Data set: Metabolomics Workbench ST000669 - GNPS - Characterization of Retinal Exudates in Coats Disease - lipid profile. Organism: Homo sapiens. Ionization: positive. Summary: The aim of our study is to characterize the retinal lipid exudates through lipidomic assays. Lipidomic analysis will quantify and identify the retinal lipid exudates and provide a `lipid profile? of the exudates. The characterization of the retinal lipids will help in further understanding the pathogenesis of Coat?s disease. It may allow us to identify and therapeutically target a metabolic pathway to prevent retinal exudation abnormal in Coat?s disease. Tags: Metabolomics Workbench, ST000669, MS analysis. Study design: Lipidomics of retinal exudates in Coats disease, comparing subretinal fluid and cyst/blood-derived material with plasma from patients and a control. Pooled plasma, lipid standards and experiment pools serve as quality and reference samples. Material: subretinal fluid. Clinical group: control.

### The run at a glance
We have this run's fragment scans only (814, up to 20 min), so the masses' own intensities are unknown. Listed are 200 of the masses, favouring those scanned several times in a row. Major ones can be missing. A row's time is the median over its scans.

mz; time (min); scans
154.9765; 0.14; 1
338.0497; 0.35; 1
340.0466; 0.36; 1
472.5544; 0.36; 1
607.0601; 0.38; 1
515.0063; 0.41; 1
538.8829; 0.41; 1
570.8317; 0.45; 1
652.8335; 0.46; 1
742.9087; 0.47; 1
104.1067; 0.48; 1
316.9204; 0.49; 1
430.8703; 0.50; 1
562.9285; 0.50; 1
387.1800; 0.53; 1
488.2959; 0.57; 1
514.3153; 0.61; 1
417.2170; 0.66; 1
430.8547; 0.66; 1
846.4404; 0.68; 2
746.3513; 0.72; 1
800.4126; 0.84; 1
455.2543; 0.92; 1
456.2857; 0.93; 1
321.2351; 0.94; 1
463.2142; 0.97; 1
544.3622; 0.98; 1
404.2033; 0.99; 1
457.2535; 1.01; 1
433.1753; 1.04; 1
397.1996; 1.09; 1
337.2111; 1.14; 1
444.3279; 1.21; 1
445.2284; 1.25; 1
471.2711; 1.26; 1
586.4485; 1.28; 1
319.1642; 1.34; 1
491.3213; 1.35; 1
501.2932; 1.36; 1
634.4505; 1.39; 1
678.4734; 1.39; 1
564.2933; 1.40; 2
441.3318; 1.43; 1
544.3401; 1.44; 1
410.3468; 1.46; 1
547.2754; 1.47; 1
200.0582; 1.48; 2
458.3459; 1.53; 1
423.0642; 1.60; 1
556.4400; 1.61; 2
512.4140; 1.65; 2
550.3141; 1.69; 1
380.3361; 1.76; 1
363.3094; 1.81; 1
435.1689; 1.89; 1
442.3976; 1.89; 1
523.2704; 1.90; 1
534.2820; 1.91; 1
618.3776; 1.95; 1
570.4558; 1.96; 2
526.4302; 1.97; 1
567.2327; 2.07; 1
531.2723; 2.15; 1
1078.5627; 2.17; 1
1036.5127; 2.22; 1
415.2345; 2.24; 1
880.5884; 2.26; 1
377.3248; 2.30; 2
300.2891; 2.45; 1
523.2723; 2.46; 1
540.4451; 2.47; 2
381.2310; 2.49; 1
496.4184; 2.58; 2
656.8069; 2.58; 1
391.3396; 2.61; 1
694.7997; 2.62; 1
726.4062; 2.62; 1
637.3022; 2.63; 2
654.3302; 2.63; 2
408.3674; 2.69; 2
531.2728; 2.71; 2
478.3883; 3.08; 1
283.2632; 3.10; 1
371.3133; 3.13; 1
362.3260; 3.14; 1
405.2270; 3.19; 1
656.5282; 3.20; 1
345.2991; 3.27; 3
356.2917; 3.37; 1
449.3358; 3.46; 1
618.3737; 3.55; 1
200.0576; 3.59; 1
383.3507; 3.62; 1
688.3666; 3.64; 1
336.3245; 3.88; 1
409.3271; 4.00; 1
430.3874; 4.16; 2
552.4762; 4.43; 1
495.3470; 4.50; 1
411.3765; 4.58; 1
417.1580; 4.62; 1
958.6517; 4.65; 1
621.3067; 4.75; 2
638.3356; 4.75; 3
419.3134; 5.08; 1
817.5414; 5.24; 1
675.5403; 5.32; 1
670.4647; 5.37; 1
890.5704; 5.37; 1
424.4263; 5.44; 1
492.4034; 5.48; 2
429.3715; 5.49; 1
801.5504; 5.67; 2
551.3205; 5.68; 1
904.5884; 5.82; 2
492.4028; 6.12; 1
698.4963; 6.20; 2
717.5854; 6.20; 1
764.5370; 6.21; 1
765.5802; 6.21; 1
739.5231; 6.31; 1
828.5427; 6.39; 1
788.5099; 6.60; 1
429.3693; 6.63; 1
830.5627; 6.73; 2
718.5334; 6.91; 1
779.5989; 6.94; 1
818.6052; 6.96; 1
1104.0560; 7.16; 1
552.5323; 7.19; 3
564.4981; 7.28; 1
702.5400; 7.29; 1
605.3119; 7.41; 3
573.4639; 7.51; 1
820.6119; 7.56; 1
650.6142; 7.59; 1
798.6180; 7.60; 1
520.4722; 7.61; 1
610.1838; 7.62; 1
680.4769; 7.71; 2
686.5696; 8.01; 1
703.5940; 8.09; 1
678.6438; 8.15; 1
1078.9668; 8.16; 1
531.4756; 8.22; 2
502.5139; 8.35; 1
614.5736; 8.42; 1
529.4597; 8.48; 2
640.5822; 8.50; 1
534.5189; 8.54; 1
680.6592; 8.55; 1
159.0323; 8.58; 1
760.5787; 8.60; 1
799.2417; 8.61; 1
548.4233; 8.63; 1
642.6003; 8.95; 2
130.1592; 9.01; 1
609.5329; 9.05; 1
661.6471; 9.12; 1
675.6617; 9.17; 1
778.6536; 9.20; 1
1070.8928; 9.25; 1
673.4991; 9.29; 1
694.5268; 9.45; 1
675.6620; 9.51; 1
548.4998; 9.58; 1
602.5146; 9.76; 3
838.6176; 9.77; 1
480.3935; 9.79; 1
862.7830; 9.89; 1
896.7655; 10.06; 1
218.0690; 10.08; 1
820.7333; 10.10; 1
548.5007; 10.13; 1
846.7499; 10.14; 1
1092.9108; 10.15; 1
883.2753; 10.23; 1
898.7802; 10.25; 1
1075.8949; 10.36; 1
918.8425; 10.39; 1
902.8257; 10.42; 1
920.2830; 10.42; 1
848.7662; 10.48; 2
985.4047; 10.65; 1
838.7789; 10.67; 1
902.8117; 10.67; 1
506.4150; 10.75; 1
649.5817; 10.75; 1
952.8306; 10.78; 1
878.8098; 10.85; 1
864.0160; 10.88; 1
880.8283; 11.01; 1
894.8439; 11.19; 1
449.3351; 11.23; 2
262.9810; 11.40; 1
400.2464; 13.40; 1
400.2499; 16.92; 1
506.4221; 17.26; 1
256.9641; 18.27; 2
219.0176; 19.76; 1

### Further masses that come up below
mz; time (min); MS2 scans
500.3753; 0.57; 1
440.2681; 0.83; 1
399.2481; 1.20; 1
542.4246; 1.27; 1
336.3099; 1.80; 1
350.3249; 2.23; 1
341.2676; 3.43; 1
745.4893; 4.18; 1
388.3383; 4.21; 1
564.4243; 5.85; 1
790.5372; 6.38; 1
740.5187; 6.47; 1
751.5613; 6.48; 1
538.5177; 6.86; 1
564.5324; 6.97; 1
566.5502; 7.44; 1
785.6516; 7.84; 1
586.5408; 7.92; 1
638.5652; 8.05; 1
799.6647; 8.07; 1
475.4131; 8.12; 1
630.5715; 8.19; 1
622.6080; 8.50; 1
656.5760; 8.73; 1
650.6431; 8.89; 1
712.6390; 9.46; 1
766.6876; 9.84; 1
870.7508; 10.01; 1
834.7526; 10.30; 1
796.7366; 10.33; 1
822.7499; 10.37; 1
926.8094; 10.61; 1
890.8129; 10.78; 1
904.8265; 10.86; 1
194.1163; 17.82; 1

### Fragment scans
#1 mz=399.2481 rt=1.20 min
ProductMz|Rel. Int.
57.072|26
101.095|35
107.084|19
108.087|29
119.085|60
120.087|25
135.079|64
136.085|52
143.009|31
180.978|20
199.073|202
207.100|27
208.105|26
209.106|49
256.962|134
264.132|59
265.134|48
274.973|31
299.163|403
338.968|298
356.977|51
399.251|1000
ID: C18H39O7P, seen as [M+H]+; assigned to Tri(butoxyethyl)phosphate, CCCCOCCOP(=O)(OCCOCCCC)OCCOCCCC. Estimated probability 0.92. Likely class: Organic phosphoric acids and derivatives.
Candidates for C18H39O7P [M+H]+, with the chance of each:
- Tri(butoxyethyl)phosphate, CCCCOCCOP(=O)(OCCOCCCC)OCCOCCCC, p=0.92
- other, p=0.08
Peak assignments:
- 101.095: C6H13O+ (*CCOCCCC)
- 107.084: C8H11+
- 119.085: C9H11+
- 135.079: C9H11O+
- 143.009: C2H8O5P+
- 199.073: C6H16O5P+
- 207.100: C12H15O3+
- 299.163: C12H28O6P+ (*OP(=O)(OCCOCCCC)OCCOCCCC)
- 399.251: C18H40O7P+ (precursor)

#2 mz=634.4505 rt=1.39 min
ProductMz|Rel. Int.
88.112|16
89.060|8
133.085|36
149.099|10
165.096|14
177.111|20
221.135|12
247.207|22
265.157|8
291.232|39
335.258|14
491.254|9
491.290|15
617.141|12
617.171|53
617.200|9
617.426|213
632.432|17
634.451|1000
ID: Tentatively Nonoxynol-9, CCCCCCCCCc1ccc(OCCOCCOCCOCCOCCOCCOCCOCCOCCO)cc1 (C33H60O10, [M+NH4]+). Estimated probability 0.63. Likely class: Phenol ethers.
Candidates for C33H60O10 [M+NH4]+, with the chance of each:
- Nonoxynol-9, CCCCCCCCCc1ccc(OCCOCCOCCOCCOCCOCCOCCOCCOCCO)cc1, p=0.63
- CCC(C)CCC(CC)c1ccc(OCCOCCOCCOCCOCCOCCOCCOCCOCCO)cc1, p=0.07
- CCC(C)CC(C)(CC)c1ccc(OCCOCCOCCOCCOCCOCCOCCOCCOCCO)cc1, p=0.06
- CCCCCCC(C)(C)c1ccc(OCCOCCOCCOCCOCCOCCOCCOCCOCCO)cc1, p=0.04
- other, p=0.20
Peak assignments:
- 133.085: C6H13O3+
- 177.111: C8H17O4+
- 247.207: C17H27O+
- 291.232: C19H31O2+
- 335.258: C21H35O3+
- 617.426: C33H61O10+
- 634.451: C33H64NO10+ (precursor)

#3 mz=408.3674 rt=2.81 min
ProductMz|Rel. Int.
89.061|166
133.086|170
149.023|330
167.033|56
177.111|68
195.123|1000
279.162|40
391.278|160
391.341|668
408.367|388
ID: [M+NH4]+ of C22H46O5; a weak lead is 2-[2-[2-(2-tetradecoxyethoxy)ethoxy]ethoxy]ethanol, CCCCCCCCCCCCCCOCCOCCOCCOCCO or something close to it. Estimated probability 0.62.
Peak assignments:
- 195.123: C8H19O5+
- 391.341: C22H47O5+
- 408.367: C22H50NO5+ (precursor)

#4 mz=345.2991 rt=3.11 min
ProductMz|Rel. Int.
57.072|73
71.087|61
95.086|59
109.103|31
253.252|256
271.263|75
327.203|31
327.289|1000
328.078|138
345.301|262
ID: A weak lead: MG 17:0, C20H40O4, [M+H]+. Estimated probability 0.62.
Peak assignments:
- 95.086: C7H11+
- 253.252: C17H33O+
- 271.263: C17H35O2+
- 327.289: C20H39O3+
- 345.301: C20H41O4+ (precursor)

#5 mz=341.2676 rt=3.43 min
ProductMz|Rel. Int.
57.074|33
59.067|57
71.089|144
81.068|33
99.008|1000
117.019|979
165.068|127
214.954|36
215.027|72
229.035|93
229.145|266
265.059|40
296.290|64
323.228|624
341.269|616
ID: [M+H]+ of C20H36O4; a weak lead is Bis(2-ethylhexyl), CCCCC(CC)COC(=O)C=CC(=O)OCC(CC)CCCC or something close to it. Estimated probability 0.50. Likely class: Fatty Acyls. Another ion of the same compound would help confirm this.
Peak assignments:
- 99.008: C4H3O3+
- 117.019: C4H5O4+
- 229.145: C12H21O4+
- 341.269: C20H37O4+ (precursor)

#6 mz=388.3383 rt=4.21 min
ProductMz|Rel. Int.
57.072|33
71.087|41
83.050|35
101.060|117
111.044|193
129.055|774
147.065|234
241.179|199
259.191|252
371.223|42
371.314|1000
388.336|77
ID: [M+NH4]+ of C22H42O4, probably Di(2-ethylhexyl) adipate, CCCCC(CC)COC(=O)CCCCC(=O)OCC(CC)CCCC. Estimated probability 0.85. Likely class: Fatty Acyls.
Candidates for C22H42O4 [M+NH4]+, with the chance of each:
- Di(2-ethylhexyl) adipate, CCCCC(CC)COC(=O)CCCCC(=O)OCC(CC)CCCC, p=0.85
- Dioctyl adipate, CCCCCCCCOC(=O)CCCCC(=O)OCCCCCCCC, p=0.07
- other, p=0.08
Peak assignments:
- 71.087: C5H11+
- 101.060: C5H9O2+
- 111.044: C6H7O2+
- 129.055: C6H9O3+
- 147.065: C6H11O4+
- 259.191: C14H27O4+ (*OC(=O)CCCCC(=O)OCC(CC)CCCC)
- 371.314: C22H43O4+

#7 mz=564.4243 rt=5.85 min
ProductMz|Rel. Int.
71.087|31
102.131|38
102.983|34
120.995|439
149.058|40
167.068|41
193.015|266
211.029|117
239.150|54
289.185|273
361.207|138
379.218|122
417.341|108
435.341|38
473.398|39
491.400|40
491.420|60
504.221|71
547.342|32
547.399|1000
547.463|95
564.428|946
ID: [M+NH4]+ of C30H58O6S; a weak lead is Propanoic acid, 3,3'-sulfonylbis-, didodecyl ester, CCCCCCCCCCCCOC(=O)CCS(=O)(=O)CCC(=O)OCCCCCCCCCCCC or something close to it. Estimated probability 0.58.
Peak assignments:
- 120.995: C3H5O3S+
- 211.029: C6H11O6S+
- 239.150: C10H23O6+
- 289.185: C15H29O3S+
- 379.218: C18H35O6S+
- 417.341: C24H49O3S+
- 547.399: C30H59O6S+
- 564.428: C30H62NO6S+ (precursor)

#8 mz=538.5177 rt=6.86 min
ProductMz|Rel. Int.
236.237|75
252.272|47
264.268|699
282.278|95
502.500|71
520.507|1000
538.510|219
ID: ceramide; Cer 18:1;O2/16:0; C34H67NO3; [M+H]+.
Peak assignments:
- 236.237: C16H30N+
- 264.268: C18H34N+
- 282.278: C18H36NO+
- 502.500: C34H64NO+
- 520.507: C34H66NO2+

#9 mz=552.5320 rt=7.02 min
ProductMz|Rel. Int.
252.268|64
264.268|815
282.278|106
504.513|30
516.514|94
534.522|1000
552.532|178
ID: Level 3: Cer 18:1;O2/17:0 | C35H69NO3 | [M+H]+. Double-bond positions are not determined.
Peak assignments:
- 252.268: C17H34N+
- 264.268: C18H34N+
- 282.278: C18H36NO+
- 516.514: C35H66NO+
- 534.522: C35H68NO2+
- 552.532: C35H70NO3+ (precursor)

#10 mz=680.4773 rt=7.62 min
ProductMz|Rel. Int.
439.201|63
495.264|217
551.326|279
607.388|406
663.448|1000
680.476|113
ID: [M+NH4]+ of C42H63O4P, probably Tris(2,4-di-tert-butylphenyl)phosphate, CC(C)(C)c1ccc(OP(=O)(Oc2ccc(C(C)(C)C)cc2C(C)(C)C)Oc2ccc(C(C)(C)C)cc2C(C)(C)C)c(C(C)(C)C)c1. Estimated probability 0.73. Likely class: Organic phosphoric acids and derivatives.
Candidates for C42H63O4P [M+NH4]+, with the chance of each:
- Tris(2,4-di-tert-butylphenyl)phosphate, CC(C)(C)c1ccc(OP(=O)(Oc2ccc(C(C)(C)C)cc2C(C)(C)C)Oc2ccc(C(C)(C)C)cc2C(C)(C)C)c(C(C)(C)C)c1, p=0.73
- tris(3,5-ditert-butylphenyl) phosphate, CC(C)(C)c1cc(OP(=O)(Oc2cc(C(C)(C)C)cc(C(C)(C)C)c2)Oc2cc(C(C)(C)C)cc(C(C)(C)C)c2)cc(C(C)(C)C)c1, p=0.04
- other, p=0.23
Peak assignments:
- 439.201: C26H32O4P+
- 495.264: C30H40O4P+
- 551.326: C34H48O4P+
- 607.388: C38H56O4P+
- 663.448: C42H64O4P+
- 680.476: C42H67NO4P+ (precursor)

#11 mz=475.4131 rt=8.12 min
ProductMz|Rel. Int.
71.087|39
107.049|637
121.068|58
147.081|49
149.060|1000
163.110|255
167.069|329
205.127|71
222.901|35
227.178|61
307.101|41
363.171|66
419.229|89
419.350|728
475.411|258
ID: [M+H]+ of C31H54O3; a weak lead is octadecyl 3-(3-tert-butyl-4-hydroxyphenyl)propanoate, CCCCCCCCCCCCCCCCCCOC(=O)CCc1ccc(O)c(C(C)(C)C)c1 or something close to it. Estimated probability 0.58. Likely class: Fatty Acyls.
Peak assignments:
- 107.049: C7H7O+
- 147.081: C10H11O+
- 149.060: C9H9O2+
- 167.069: C9H11O3+
- 227.178: C17H23+
- 419.350: C27H47O3+
- 475.411: C31H55O3+ (precursor)

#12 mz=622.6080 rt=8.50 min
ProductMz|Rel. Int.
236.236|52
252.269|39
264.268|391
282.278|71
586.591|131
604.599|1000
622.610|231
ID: The fragments point to ceramide: Cer 18:1;O2/22:0, C40H79NO3, [M+H]+.
Peak assignments:
- 236.236: C16H30N+
- 264.268: C18H34N+
- 282.278: C18H36NO+
- 586.591: C40H76NO+
- 604.599: C40H78NO2+
- 622.610: C40H80NO3+ (precursor)

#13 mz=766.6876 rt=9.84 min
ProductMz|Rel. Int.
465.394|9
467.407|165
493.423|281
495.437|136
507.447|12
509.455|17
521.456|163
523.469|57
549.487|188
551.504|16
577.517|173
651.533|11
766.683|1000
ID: Level 3: TG 44:1 | C47H88O6 | [M+NH4]+. Only the total of carbons and double bonds is known.
Peak assignments:
- 467.407: C29H55O4+
- 493.423: C31H57O4+
- 495.437: C31H59O4+
- 509.455: C32H61O4+
- 521.456: C33H61O4+
- 523.469: C33H63O4+
- 549.487: C35H65O4+
- 551.504: C35H67O4+
- 577.517: C37H69O4+
- 766.683: C47H92NO6+ (precursor)

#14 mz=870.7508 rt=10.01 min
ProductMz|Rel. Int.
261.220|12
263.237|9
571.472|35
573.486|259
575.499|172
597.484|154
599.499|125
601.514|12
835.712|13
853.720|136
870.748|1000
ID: [M+NH4]+ of TG 52:5, C55H96O6 (rule-based lipid annotation).
Peak assignments:
- 261.220: C18H29O+
- 571.472: C37H63O4+
- 573.486: C37H65O4+
- 575.499: C37H67O4+
- 597.484: C39H65O4+
- 599.499: C39H67O4+
- 601.514: C39H69O4+
- 835.712: C55H95O5+
- 853.720: C55H97O6+
- 870.748: C55H100NO6+ (precursor)

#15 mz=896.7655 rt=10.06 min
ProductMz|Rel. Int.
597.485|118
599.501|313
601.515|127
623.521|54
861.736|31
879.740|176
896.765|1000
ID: [M+NH4]+ of TG 54:6, C57H98O6 (rule-based lipid annotation).
Peak assignments:
- 597.485: C39H65O4+
- 599.501: C39H67O4+
- 601.515: C39H69O4+
- 623.521: C38H71O6+
- 861.736: C57H97O5+
- 879.740: C57H99O6+
- 896.765: C57H102NO6+ (precursor)

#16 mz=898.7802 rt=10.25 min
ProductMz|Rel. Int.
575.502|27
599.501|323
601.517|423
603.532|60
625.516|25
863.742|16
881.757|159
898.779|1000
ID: [M+NH4]+ of TG 54:5, C57H100O6 (rule-based lipid annotation).
Peak assignments:
- 575.502: C37H67O4+
- 599.501: C39H67O4+
- 601.517: C39H69O4+
- 603.532: C39H71O4+
- 625.516: C41H69O4+
- 881.757: C57H101O6+
- 898.779: C57H104NO6+ (precursor)

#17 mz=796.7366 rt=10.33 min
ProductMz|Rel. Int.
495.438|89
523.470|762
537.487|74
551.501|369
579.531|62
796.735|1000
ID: Lipid: TG 46:0 (C49H94O6, [M+NH4]+).
Peak assignments:
- 495.438: C31H59O4+
- 523.470: C33H63O4+
- 537.487: C34H65O4+
- 551.501: C35H67O4+
- 579.531: C37H71O4+
- 796.735: C49H98NO6+ (precursor)

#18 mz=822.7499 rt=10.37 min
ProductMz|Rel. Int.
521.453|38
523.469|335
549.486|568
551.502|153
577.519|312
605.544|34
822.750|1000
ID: Lipid: TG 48:1 (C51H96O6, [M+NH4]+).
Peak assignments:
- 521.453: C33H61O4+
- 523.469: C33H63O4+
- 549.486: C35H65O4+
- 551.502: C35H67O4+
- 577.519: C37H69O4+
- 822.750: C51H100NO6+ (precursor)

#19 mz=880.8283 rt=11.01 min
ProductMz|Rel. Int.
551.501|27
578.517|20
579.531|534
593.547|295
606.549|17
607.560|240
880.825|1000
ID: triacylglycerol; TG 52:0; C55H106O6; [M+NH4]+.
Peak assignments:
- 551.501: C35H67O4+
- 579.531: C37H71O4+
- 593.547: C38H73O4+
- 607.560: C39H75O4+
- 880.825: C55H110NO6+ (precursor)

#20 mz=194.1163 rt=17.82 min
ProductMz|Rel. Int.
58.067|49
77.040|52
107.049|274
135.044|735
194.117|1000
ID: Tentatively (4-carboxyphenyl)methyl-trimethylazanium, C[N+](C)(C)Cc1ccc(C(=O)O)cc1 (C11H16NO2, [M]+). Estimated probability 0.56.
Candidates for C11H16NO2 [M]+, with the chance of each:
- (4-carboxyphenyl)methyl-trimethylazanium, C[N+](C)(C)Cc1ccc(C(=O)O)cc1, p=0.56
- (3-carboxyphenyl)methyl-trimethylazanium, C[N+](C)(C)Cc1cccc(C(=O)O)c1, p=0.06
- other, p=0.38
Peak assignments:
- 77.040: C6H5+
- 107.049: C7H7O+
- 135.044: C8H7O2+
- 194.117: C11H16NO2+ (precursor)

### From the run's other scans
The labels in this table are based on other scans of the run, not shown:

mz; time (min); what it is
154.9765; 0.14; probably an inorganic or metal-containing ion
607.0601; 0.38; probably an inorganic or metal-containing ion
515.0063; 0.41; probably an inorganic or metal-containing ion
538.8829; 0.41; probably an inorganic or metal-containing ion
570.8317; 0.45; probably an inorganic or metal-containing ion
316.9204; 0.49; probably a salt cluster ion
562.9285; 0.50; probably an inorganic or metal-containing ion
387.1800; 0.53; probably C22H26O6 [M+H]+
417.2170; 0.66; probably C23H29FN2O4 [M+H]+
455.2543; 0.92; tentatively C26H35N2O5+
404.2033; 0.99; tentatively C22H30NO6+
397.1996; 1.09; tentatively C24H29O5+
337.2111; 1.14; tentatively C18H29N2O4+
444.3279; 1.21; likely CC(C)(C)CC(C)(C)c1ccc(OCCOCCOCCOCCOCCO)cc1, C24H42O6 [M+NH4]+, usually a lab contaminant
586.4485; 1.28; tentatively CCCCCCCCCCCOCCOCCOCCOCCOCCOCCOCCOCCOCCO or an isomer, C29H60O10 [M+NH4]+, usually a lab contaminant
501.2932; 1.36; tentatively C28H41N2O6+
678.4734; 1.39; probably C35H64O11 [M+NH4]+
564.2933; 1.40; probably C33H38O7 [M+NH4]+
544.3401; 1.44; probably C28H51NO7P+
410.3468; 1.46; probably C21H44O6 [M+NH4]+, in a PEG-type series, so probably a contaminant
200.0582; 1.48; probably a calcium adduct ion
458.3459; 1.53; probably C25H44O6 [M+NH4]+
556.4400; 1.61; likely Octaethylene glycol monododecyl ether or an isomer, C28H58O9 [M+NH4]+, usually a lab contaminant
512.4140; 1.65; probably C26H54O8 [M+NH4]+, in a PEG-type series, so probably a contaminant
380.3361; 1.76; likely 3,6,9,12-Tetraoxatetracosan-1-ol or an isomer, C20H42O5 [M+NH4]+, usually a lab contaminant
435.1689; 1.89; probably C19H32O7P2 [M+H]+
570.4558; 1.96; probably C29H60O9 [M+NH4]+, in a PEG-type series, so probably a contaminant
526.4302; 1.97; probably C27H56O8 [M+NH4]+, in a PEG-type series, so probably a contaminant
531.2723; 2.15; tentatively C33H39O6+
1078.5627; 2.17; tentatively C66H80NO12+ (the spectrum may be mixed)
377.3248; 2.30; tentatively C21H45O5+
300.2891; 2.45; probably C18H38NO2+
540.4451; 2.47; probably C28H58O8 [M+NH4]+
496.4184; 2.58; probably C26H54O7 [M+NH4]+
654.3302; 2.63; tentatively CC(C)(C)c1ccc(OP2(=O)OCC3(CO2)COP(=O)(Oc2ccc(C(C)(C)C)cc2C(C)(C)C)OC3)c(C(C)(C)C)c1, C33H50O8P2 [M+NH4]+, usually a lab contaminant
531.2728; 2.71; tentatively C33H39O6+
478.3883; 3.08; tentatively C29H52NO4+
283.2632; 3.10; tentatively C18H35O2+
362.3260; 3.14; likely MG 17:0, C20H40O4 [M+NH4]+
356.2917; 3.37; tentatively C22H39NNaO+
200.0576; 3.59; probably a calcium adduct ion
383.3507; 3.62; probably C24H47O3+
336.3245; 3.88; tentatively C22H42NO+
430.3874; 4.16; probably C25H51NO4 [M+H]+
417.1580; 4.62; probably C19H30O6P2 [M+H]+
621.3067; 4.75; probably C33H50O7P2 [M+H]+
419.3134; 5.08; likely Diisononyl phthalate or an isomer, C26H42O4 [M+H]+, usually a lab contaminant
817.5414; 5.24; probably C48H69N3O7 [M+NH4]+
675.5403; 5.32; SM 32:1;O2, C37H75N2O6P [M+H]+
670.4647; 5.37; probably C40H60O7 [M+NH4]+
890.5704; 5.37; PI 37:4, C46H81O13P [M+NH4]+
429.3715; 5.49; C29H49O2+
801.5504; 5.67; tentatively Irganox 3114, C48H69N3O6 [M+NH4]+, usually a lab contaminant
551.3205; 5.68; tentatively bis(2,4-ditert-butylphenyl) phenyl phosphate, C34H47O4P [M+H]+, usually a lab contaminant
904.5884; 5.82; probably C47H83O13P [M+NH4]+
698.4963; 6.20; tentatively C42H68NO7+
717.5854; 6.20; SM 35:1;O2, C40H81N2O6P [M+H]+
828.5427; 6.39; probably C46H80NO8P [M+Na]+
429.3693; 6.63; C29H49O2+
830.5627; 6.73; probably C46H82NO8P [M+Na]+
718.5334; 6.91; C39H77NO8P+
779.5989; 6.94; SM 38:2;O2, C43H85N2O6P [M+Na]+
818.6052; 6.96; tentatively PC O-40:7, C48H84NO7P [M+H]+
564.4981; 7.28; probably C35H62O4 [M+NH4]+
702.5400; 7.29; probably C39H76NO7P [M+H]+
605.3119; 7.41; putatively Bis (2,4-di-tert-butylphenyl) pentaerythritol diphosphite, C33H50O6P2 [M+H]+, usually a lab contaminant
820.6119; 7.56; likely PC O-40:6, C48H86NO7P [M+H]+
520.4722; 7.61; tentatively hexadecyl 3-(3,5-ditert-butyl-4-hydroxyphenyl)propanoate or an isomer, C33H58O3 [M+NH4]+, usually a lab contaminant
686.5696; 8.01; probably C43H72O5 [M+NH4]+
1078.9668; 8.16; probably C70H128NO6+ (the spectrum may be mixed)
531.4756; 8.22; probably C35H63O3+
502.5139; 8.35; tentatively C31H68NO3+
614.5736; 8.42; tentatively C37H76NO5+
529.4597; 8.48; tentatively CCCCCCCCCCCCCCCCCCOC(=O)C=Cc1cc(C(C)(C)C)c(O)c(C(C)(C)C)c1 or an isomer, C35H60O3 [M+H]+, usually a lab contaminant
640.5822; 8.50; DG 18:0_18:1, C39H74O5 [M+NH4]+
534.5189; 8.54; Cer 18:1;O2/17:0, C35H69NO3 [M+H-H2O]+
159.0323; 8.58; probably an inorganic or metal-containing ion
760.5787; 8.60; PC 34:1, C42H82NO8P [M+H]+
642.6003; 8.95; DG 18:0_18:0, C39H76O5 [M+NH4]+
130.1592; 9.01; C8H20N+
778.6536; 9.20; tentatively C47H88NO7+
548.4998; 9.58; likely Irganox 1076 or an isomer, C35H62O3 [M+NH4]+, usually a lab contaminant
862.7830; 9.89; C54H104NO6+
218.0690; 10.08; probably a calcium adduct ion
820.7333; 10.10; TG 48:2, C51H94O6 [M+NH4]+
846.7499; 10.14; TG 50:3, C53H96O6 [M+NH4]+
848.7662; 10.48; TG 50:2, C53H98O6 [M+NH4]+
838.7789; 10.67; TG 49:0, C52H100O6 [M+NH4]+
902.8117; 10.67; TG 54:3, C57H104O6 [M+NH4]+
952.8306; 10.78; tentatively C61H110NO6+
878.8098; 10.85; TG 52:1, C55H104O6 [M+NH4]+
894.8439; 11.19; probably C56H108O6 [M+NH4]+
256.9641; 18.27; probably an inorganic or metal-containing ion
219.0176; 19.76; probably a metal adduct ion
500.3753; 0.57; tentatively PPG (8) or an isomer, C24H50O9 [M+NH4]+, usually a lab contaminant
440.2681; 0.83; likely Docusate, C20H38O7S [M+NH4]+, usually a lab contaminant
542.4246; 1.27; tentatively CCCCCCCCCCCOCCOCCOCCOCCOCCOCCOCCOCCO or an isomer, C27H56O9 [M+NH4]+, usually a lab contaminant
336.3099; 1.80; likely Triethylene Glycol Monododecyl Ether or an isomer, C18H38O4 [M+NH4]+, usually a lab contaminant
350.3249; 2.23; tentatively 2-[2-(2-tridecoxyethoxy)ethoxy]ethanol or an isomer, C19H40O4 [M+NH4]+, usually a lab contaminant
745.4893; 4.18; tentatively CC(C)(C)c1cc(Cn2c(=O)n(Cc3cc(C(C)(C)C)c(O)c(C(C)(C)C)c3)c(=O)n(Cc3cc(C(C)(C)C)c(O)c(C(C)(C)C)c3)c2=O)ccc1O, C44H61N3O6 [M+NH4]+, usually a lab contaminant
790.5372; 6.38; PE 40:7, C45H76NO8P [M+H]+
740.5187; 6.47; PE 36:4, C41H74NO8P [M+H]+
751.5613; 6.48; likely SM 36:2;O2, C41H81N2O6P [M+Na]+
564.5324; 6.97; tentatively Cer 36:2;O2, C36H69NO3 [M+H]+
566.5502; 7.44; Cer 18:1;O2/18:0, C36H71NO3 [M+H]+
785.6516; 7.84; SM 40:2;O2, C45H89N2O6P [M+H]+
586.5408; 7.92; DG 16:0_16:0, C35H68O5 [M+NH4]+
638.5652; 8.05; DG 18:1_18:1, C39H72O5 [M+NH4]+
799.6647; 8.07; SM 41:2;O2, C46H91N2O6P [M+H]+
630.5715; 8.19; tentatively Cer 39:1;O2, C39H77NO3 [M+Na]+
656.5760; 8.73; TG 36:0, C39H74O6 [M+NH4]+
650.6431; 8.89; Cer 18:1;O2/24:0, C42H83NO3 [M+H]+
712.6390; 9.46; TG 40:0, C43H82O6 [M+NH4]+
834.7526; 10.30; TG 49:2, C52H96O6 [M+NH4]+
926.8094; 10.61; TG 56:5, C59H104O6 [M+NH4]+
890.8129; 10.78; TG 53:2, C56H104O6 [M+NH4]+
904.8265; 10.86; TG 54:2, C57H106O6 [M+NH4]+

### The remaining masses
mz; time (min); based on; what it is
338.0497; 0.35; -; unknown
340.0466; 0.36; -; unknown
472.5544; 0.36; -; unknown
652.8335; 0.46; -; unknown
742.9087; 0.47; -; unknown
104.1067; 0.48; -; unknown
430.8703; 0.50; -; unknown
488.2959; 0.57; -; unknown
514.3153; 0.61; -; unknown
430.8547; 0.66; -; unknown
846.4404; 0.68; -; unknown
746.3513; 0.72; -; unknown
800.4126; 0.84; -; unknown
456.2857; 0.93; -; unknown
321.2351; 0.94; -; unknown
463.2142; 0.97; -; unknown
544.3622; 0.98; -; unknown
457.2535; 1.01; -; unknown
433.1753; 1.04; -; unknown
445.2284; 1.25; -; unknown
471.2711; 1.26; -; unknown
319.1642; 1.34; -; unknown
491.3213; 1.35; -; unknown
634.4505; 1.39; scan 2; tentatively Nonoxynol-9, C33H60O10 [M+NH4]+, usually a lab contaminant
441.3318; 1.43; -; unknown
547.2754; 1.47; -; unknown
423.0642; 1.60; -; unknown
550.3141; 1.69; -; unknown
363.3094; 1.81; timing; probably [M+H]+ of the molecule that gives 380.3361 (likely 3,6,9,12-Tetraoxatetracosan-1-ol or an isomer), usually a lab contaminant
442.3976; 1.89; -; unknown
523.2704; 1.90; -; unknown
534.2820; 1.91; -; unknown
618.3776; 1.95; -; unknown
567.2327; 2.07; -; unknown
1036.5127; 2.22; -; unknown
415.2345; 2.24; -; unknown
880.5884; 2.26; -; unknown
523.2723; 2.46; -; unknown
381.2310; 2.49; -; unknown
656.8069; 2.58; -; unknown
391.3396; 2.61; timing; probably [M+H]+ of the molecule that gives 408.3674 (C22H46O5), usually a lab contaminant
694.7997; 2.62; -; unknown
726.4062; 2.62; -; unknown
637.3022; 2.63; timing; probably [M+H]+ of the molecule that gives 654.3302 (C33H50O8P2), usually a lab contaminant
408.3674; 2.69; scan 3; tentatively 2-[2-[2-(2-tetradecoxyethoxy)ethoxy]ethoxy]ethanol or an isomer, C22H46O5 [M+NH4]+, usually a lab contaminant
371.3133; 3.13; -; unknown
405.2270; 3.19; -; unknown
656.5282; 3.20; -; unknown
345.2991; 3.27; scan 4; tentatively MG 17:0, C20H40O4 [M+H]+
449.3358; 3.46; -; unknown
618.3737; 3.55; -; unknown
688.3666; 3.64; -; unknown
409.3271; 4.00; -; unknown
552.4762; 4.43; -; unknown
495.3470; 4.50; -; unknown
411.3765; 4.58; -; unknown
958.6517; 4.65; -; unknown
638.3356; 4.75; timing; probably [M+NH4]+ of the molecule that gives 621.3067 (C33H50O7P2)
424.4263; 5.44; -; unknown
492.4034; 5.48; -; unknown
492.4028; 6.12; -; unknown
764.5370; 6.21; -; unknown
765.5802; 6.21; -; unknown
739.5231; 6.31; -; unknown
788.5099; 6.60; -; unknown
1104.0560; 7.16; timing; probably [2M+H]+ of the molecule that gives 552.5323 (Cer 18:1;O2/17:0)
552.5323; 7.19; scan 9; Cer 18:1;O2/17:0, C35H69NO3 [M+H]+
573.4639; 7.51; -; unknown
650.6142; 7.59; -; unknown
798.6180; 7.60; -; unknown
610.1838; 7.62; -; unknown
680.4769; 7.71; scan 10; likely Tris(2,4-di-tert-butylphenyl)phosphate, C42H63O4P [M+NH4]+, usually a lab contaminant
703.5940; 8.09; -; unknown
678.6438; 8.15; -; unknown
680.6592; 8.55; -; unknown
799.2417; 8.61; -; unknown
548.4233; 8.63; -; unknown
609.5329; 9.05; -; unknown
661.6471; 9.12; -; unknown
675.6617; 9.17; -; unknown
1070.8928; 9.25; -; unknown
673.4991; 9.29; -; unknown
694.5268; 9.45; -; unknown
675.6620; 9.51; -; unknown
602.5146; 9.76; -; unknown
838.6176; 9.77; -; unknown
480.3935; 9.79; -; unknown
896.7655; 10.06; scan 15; TG 54:6, C57H98O6 [M+NH4]+
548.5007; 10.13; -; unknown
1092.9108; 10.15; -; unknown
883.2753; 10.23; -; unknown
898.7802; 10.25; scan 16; TG 54:5, C57H100O6 [M+NH4]+
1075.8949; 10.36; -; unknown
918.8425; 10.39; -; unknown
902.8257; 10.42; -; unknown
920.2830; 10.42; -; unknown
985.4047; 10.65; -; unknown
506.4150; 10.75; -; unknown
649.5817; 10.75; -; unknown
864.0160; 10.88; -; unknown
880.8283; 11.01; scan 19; TG 52:0, C55H106O6 [M+NH4]+
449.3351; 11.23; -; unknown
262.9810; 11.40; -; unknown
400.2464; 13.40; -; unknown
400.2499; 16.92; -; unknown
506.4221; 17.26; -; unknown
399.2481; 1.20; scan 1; Tri(butoxyethyl)phosphate, C18H39O7P [M+H]+, usually a lab contaminant
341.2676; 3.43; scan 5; tentatively Bis(2-ethylhexyl) or an isomer, C20H36O4 [M+H]+, usually a lab contaminant
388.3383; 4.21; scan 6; likely Di(2-ethylhexyl) adipate, C22H42O4 [M+NH4]+, usually a lab contaminant
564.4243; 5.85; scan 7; tentatively Propanoic acid, 3,3'-sulfonylbis-, didodecyl ester or an isomer, C30H58O6S [M+NH4]+, usually a lab contaminant
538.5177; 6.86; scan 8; Cer 18:1;O2/16:0, C34H67NO3 [M+H]+
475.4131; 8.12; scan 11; tentatively octadecyl 3-(3-tert-butyl-4-hydroxyphenyl)propanoate or an isomer, C31H54O3 [M+H]+, usually a lab contaminant
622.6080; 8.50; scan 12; Cer 18:1;O2/22:0, C40H79NO3 [M+H]+
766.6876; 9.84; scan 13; TG 44:1, C47H88O6 [M+NH4]+
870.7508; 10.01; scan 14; TG 52:5, C55H96O6 [M+NH4]+
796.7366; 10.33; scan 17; TG 46:0, C49H94O6 [M+NH4]+
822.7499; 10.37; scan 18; TG 48:1, C51H96O6 [M+NH4]+
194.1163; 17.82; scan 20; tentatively (4-carboxyphenyl)methyl-trimethylazanium, C11H16NO2 [M]+, usually a lab contaminant

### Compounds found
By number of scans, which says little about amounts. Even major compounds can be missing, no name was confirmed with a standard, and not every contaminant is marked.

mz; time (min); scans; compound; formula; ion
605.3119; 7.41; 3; putatively Bis (2,4-di-tert-butylphenyl) pentaerythritol diphosphite, usually a lab contaminant; C33H50O6P2; [M+H]+
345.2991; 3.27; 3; tentatively MG 17:0; C20H40O4; [M+H]+
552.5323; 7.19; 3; Cer 18:1;O2/17:0; C35H69NO3; [M+H]+
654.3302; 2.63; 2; tentatively CC(C)(C)c1ccc(OP2(=O)OCC3(CO2)COP(=O)(Oc2ccc(C(C)(C)C)cc2C(C)(C)C)OC3)c(C(C)(C)C)c1, usually a lab contaminant; C33H50O8P2; [M+NH4]+
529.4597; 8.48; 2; tentatively CCCCCCCCCCCCCCCCCCOC(=O)C=Cc1cc(C(C)(C)C)c(O)c(C(C)(C)C)c1 or an isomer, usually a lab contaminant; C35H60O3; [M+H]+
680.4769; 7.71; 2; likely Tris(2,4-di-tert-butylphenyl)phosphate, usually a lab contaminant; C42H63O4P; [M+NH4]+
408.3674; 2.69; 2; tentatively 2-[2-[2-(2-tetradecoxyethoxy)ethoxy]ethoxy]ethanol or an isomer, usually a lab contaminant; C22H46O5; [M+NH4]+
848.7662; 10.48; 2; TG 50:2; C53H98O6; [M+NH4]+
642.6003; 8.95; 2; DG 18:0_18:0; C39H76O5; [M+NH4]+
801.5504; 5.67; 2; tentatively Irganox 3114, usually a lab contaminant; C48H69N3O6; [M+NH4]+
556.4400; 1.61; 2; likely Octaethylene glycol monododecyl ether or an isomer, usually a lab contaminant; C28H58O9; [M+NH4]+
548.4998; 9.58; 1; likely Irganox 1076 or an isomer, usually a lab contaminant; C35H62O3; [M+NH4]+
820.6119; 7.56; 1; likely PC O-40:6; C48H86NO7P; [M+H]+
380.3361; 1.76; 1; likely 3,6,9,12-Tetraoxatetracosan-1-ol or an isomer, usually a lab contaminant; C20H42O5; [M+NH4]+
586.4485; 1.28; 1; tentatively CCCCCCCCCCCOCCOCCOCCOCCOCCOCCOCCOCCOCCO or an isomer, usually a lab contaminant; C29H60O10; [M+NH4]+
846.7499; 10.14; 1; TG 50:3; C53H96O6; [M+NH4]+
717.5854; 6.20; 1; SM 35:1;O2; C40H81N2O6P; [M+H]+
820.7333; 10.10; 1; TG 48:2; C51H94O6; [M+NH4]+
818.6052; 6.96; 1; tentatively PC O-40:7; C48H84NO7P; [M+H]+
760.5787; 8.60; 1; PC 34:1; C42H82NO8P; [M+H]+
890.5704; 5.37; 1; PI 37:4; C46H81O13P; [M+NH4]+
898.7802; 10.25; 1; TG 54:5; C57H100O6; [M+NH4]+
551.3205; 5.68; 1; tentatively bis(2,4-ditert-butylphenyl) phenyl phosphate, usually a lab contaminant; C34H47O4P; [M+H]+
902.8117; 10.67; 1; TG 54:3; C57H104O6; [M+NH4]+
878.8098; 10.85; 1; TG 52:1; C55H104O6; [M+NH4]+
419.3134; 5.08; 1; likely Diisononyl phthalate or an isomer, usually a lab contaminant; C26H42O4; [M+H]+
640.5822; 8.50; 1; DG 18:0_18:1; C39H74O5; [M+NH4]+
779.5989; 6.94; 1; SM 38:2;O2; C43H85N2O6P; [M+Na]+
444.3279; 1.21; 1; likely CC(C)(C)CC(C)(C)c1ccc(OCCOCCOCCOCCOCCO)cc1, usually a lab contaminant; C24H42O6; [M+NH4]+
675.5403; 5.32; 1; SM 32:1;O2; C37H75N2O6P; [M+H]+
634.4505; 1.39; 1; tentatively Nonoxynol-9, usually a lab contaminant; C33H60O10; [M+NH4]+
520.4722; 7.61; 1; tentatively hexadecyl 3-(3,5-ditert-butyl-4-hydroxyphenyl)propanoate or an isomer, usually a lab contaminant; C33H58O3; [M+NH4]+
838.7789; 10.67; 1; TG 49:0; C52H100O6; [M+NH4]+
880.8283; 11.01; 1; TG 52:0; C55H106O6; [M+NH4]+
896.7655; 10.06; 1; TG 54:6; C57H98O6; [M+NH4]+
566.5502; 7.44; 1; Cer 18:1;O2/18:0; C36H71NO3; [M+H]+
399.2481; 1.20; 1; Tri(butoxyethyl)phosphate, usually a lab contaminant; C18H39O7P; [M+H]+
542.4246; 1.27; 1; tentatively CCCCCCCCCCCOCCOCCOCCOCCOCCOCCOCCOCCO or an isomer, usually a lab contaminant; C27H56O9; [M+NH4]+
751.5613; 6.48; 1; likely SM 36:2;O2; C41H81N2O6P; [M+Na]+
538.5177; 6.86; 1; Cer 18:1;O2/16:0; C34H67NO3; [M+H]+
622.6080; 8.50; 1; Cer 18:1;O2/22:0; C40H79NO3; [M+H]+
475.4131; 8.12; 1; tentatively octadecyl 3-(3-tert-butyl-4-hydroxyphenyl)propanoate or an isomer, usually a lab contaminant; C31H54O3; [M+H]+
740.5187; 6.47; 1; PE 36:4; C41H74NO8P; [M+H]+
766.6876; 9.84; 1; TG 44:1; C47H88O6; [M+NH4]+
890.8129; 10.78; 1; TG 53:2; C56H104O6; [M+NH4]+
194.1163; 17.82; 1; tentatively (4-carboxyphenyl)methyl-trimethylazanium, usually a lab contaminant; C11H16NO2; [M]+
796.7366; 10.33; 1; TG 46:0; C49H94O6; [M+NH4]+
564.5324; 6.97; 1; tentatively Cer 36:2;O2; C36H69NO3; [M+H]+
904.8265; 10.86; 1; TG 54:2; C57H106O6; [M+NH4]+
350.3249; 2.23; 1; tentatively 2-[2-(2-tridecoxyethoxy)ethoxy]ethanol or an isomer, usually a lab contaminant; C19H40O4; [M+NH4]+
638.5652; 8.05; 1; DG 18:1_18:1; C39H72O5; [M+NH4]+
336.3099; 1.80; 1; likely Triethylene Glycol Monododecyl Ether or an isomer, usually a lab contaminant; C18H38O4; [M+NH4]+
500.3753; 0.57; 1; tentatively PPG (8) or an isomer, usually a lab contaminant; C24H50O9; [M+NH4]+
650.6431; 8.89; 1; Cer 18:1;O2/24:0; C42H83NO3; [M+H]+
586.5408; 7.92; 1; DG 16:0_16:0; C35H68O5; [M+NH4]+
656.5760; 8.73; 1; TG 36:0; C39H74O6; [M+NH4]+
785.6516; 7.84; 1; SM 40:2;O2; C45H89N2O6P; [M+H]+
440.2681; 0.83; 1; likely Docusate, usually a lab contaminant; C20H38O7S; [M+NH4]+
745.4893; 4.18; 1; tentatively CC(C)(C)c1cc(Cn2c(=O)n(Cc3cc(C(C)(C)C)c(O)c(C(C)(C)C)c3)c(=O)n(Cc3cc(C(C)(C)C)c(O)c(C(C)(C)C)c3)c2=O)ccc1O, usually a lab contaminant; C44H61N3O6; [M+NH4]+
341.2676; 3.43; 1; tentatively Bis(2-ethylhexyl) or an isomer, usually a lab contaminant; C20H36O4; [M+H]+
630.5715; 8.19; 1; tentatively Cer 39:1;O2; C39H77NO3; [M+Na]+
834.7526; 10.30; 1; TG 49:2; C52H96O6; [M+NH4]+
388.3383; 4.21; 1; likely Di(2-ethylhexyl) adipate, usually a lab contaminant; C22H42O4; [M+NH4]+
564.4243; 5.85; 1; tentatively Propanoic acid, 3,3'-sulfonylbis-, didodecyl ester or an isomer, usually a lab contaminant; C30H58O6S; [M+NH4]+
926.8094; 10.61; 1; TG 56:5; C59H104O6; [M+NH4]+
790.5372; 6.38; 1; PE 40:7; C45H76NO8P; [M+H]+
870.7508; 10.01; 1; TG 52:5; C55H96O6; [M+NH4]+
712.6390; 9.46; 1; TG 40:0; C43H82O6; [M+NH4]+
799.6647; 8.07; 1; SM 41:2;O2; C46H91N2O6P; [M+H]+
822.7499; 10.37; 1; TG 48:1; C51H96O6; [M+NH4]+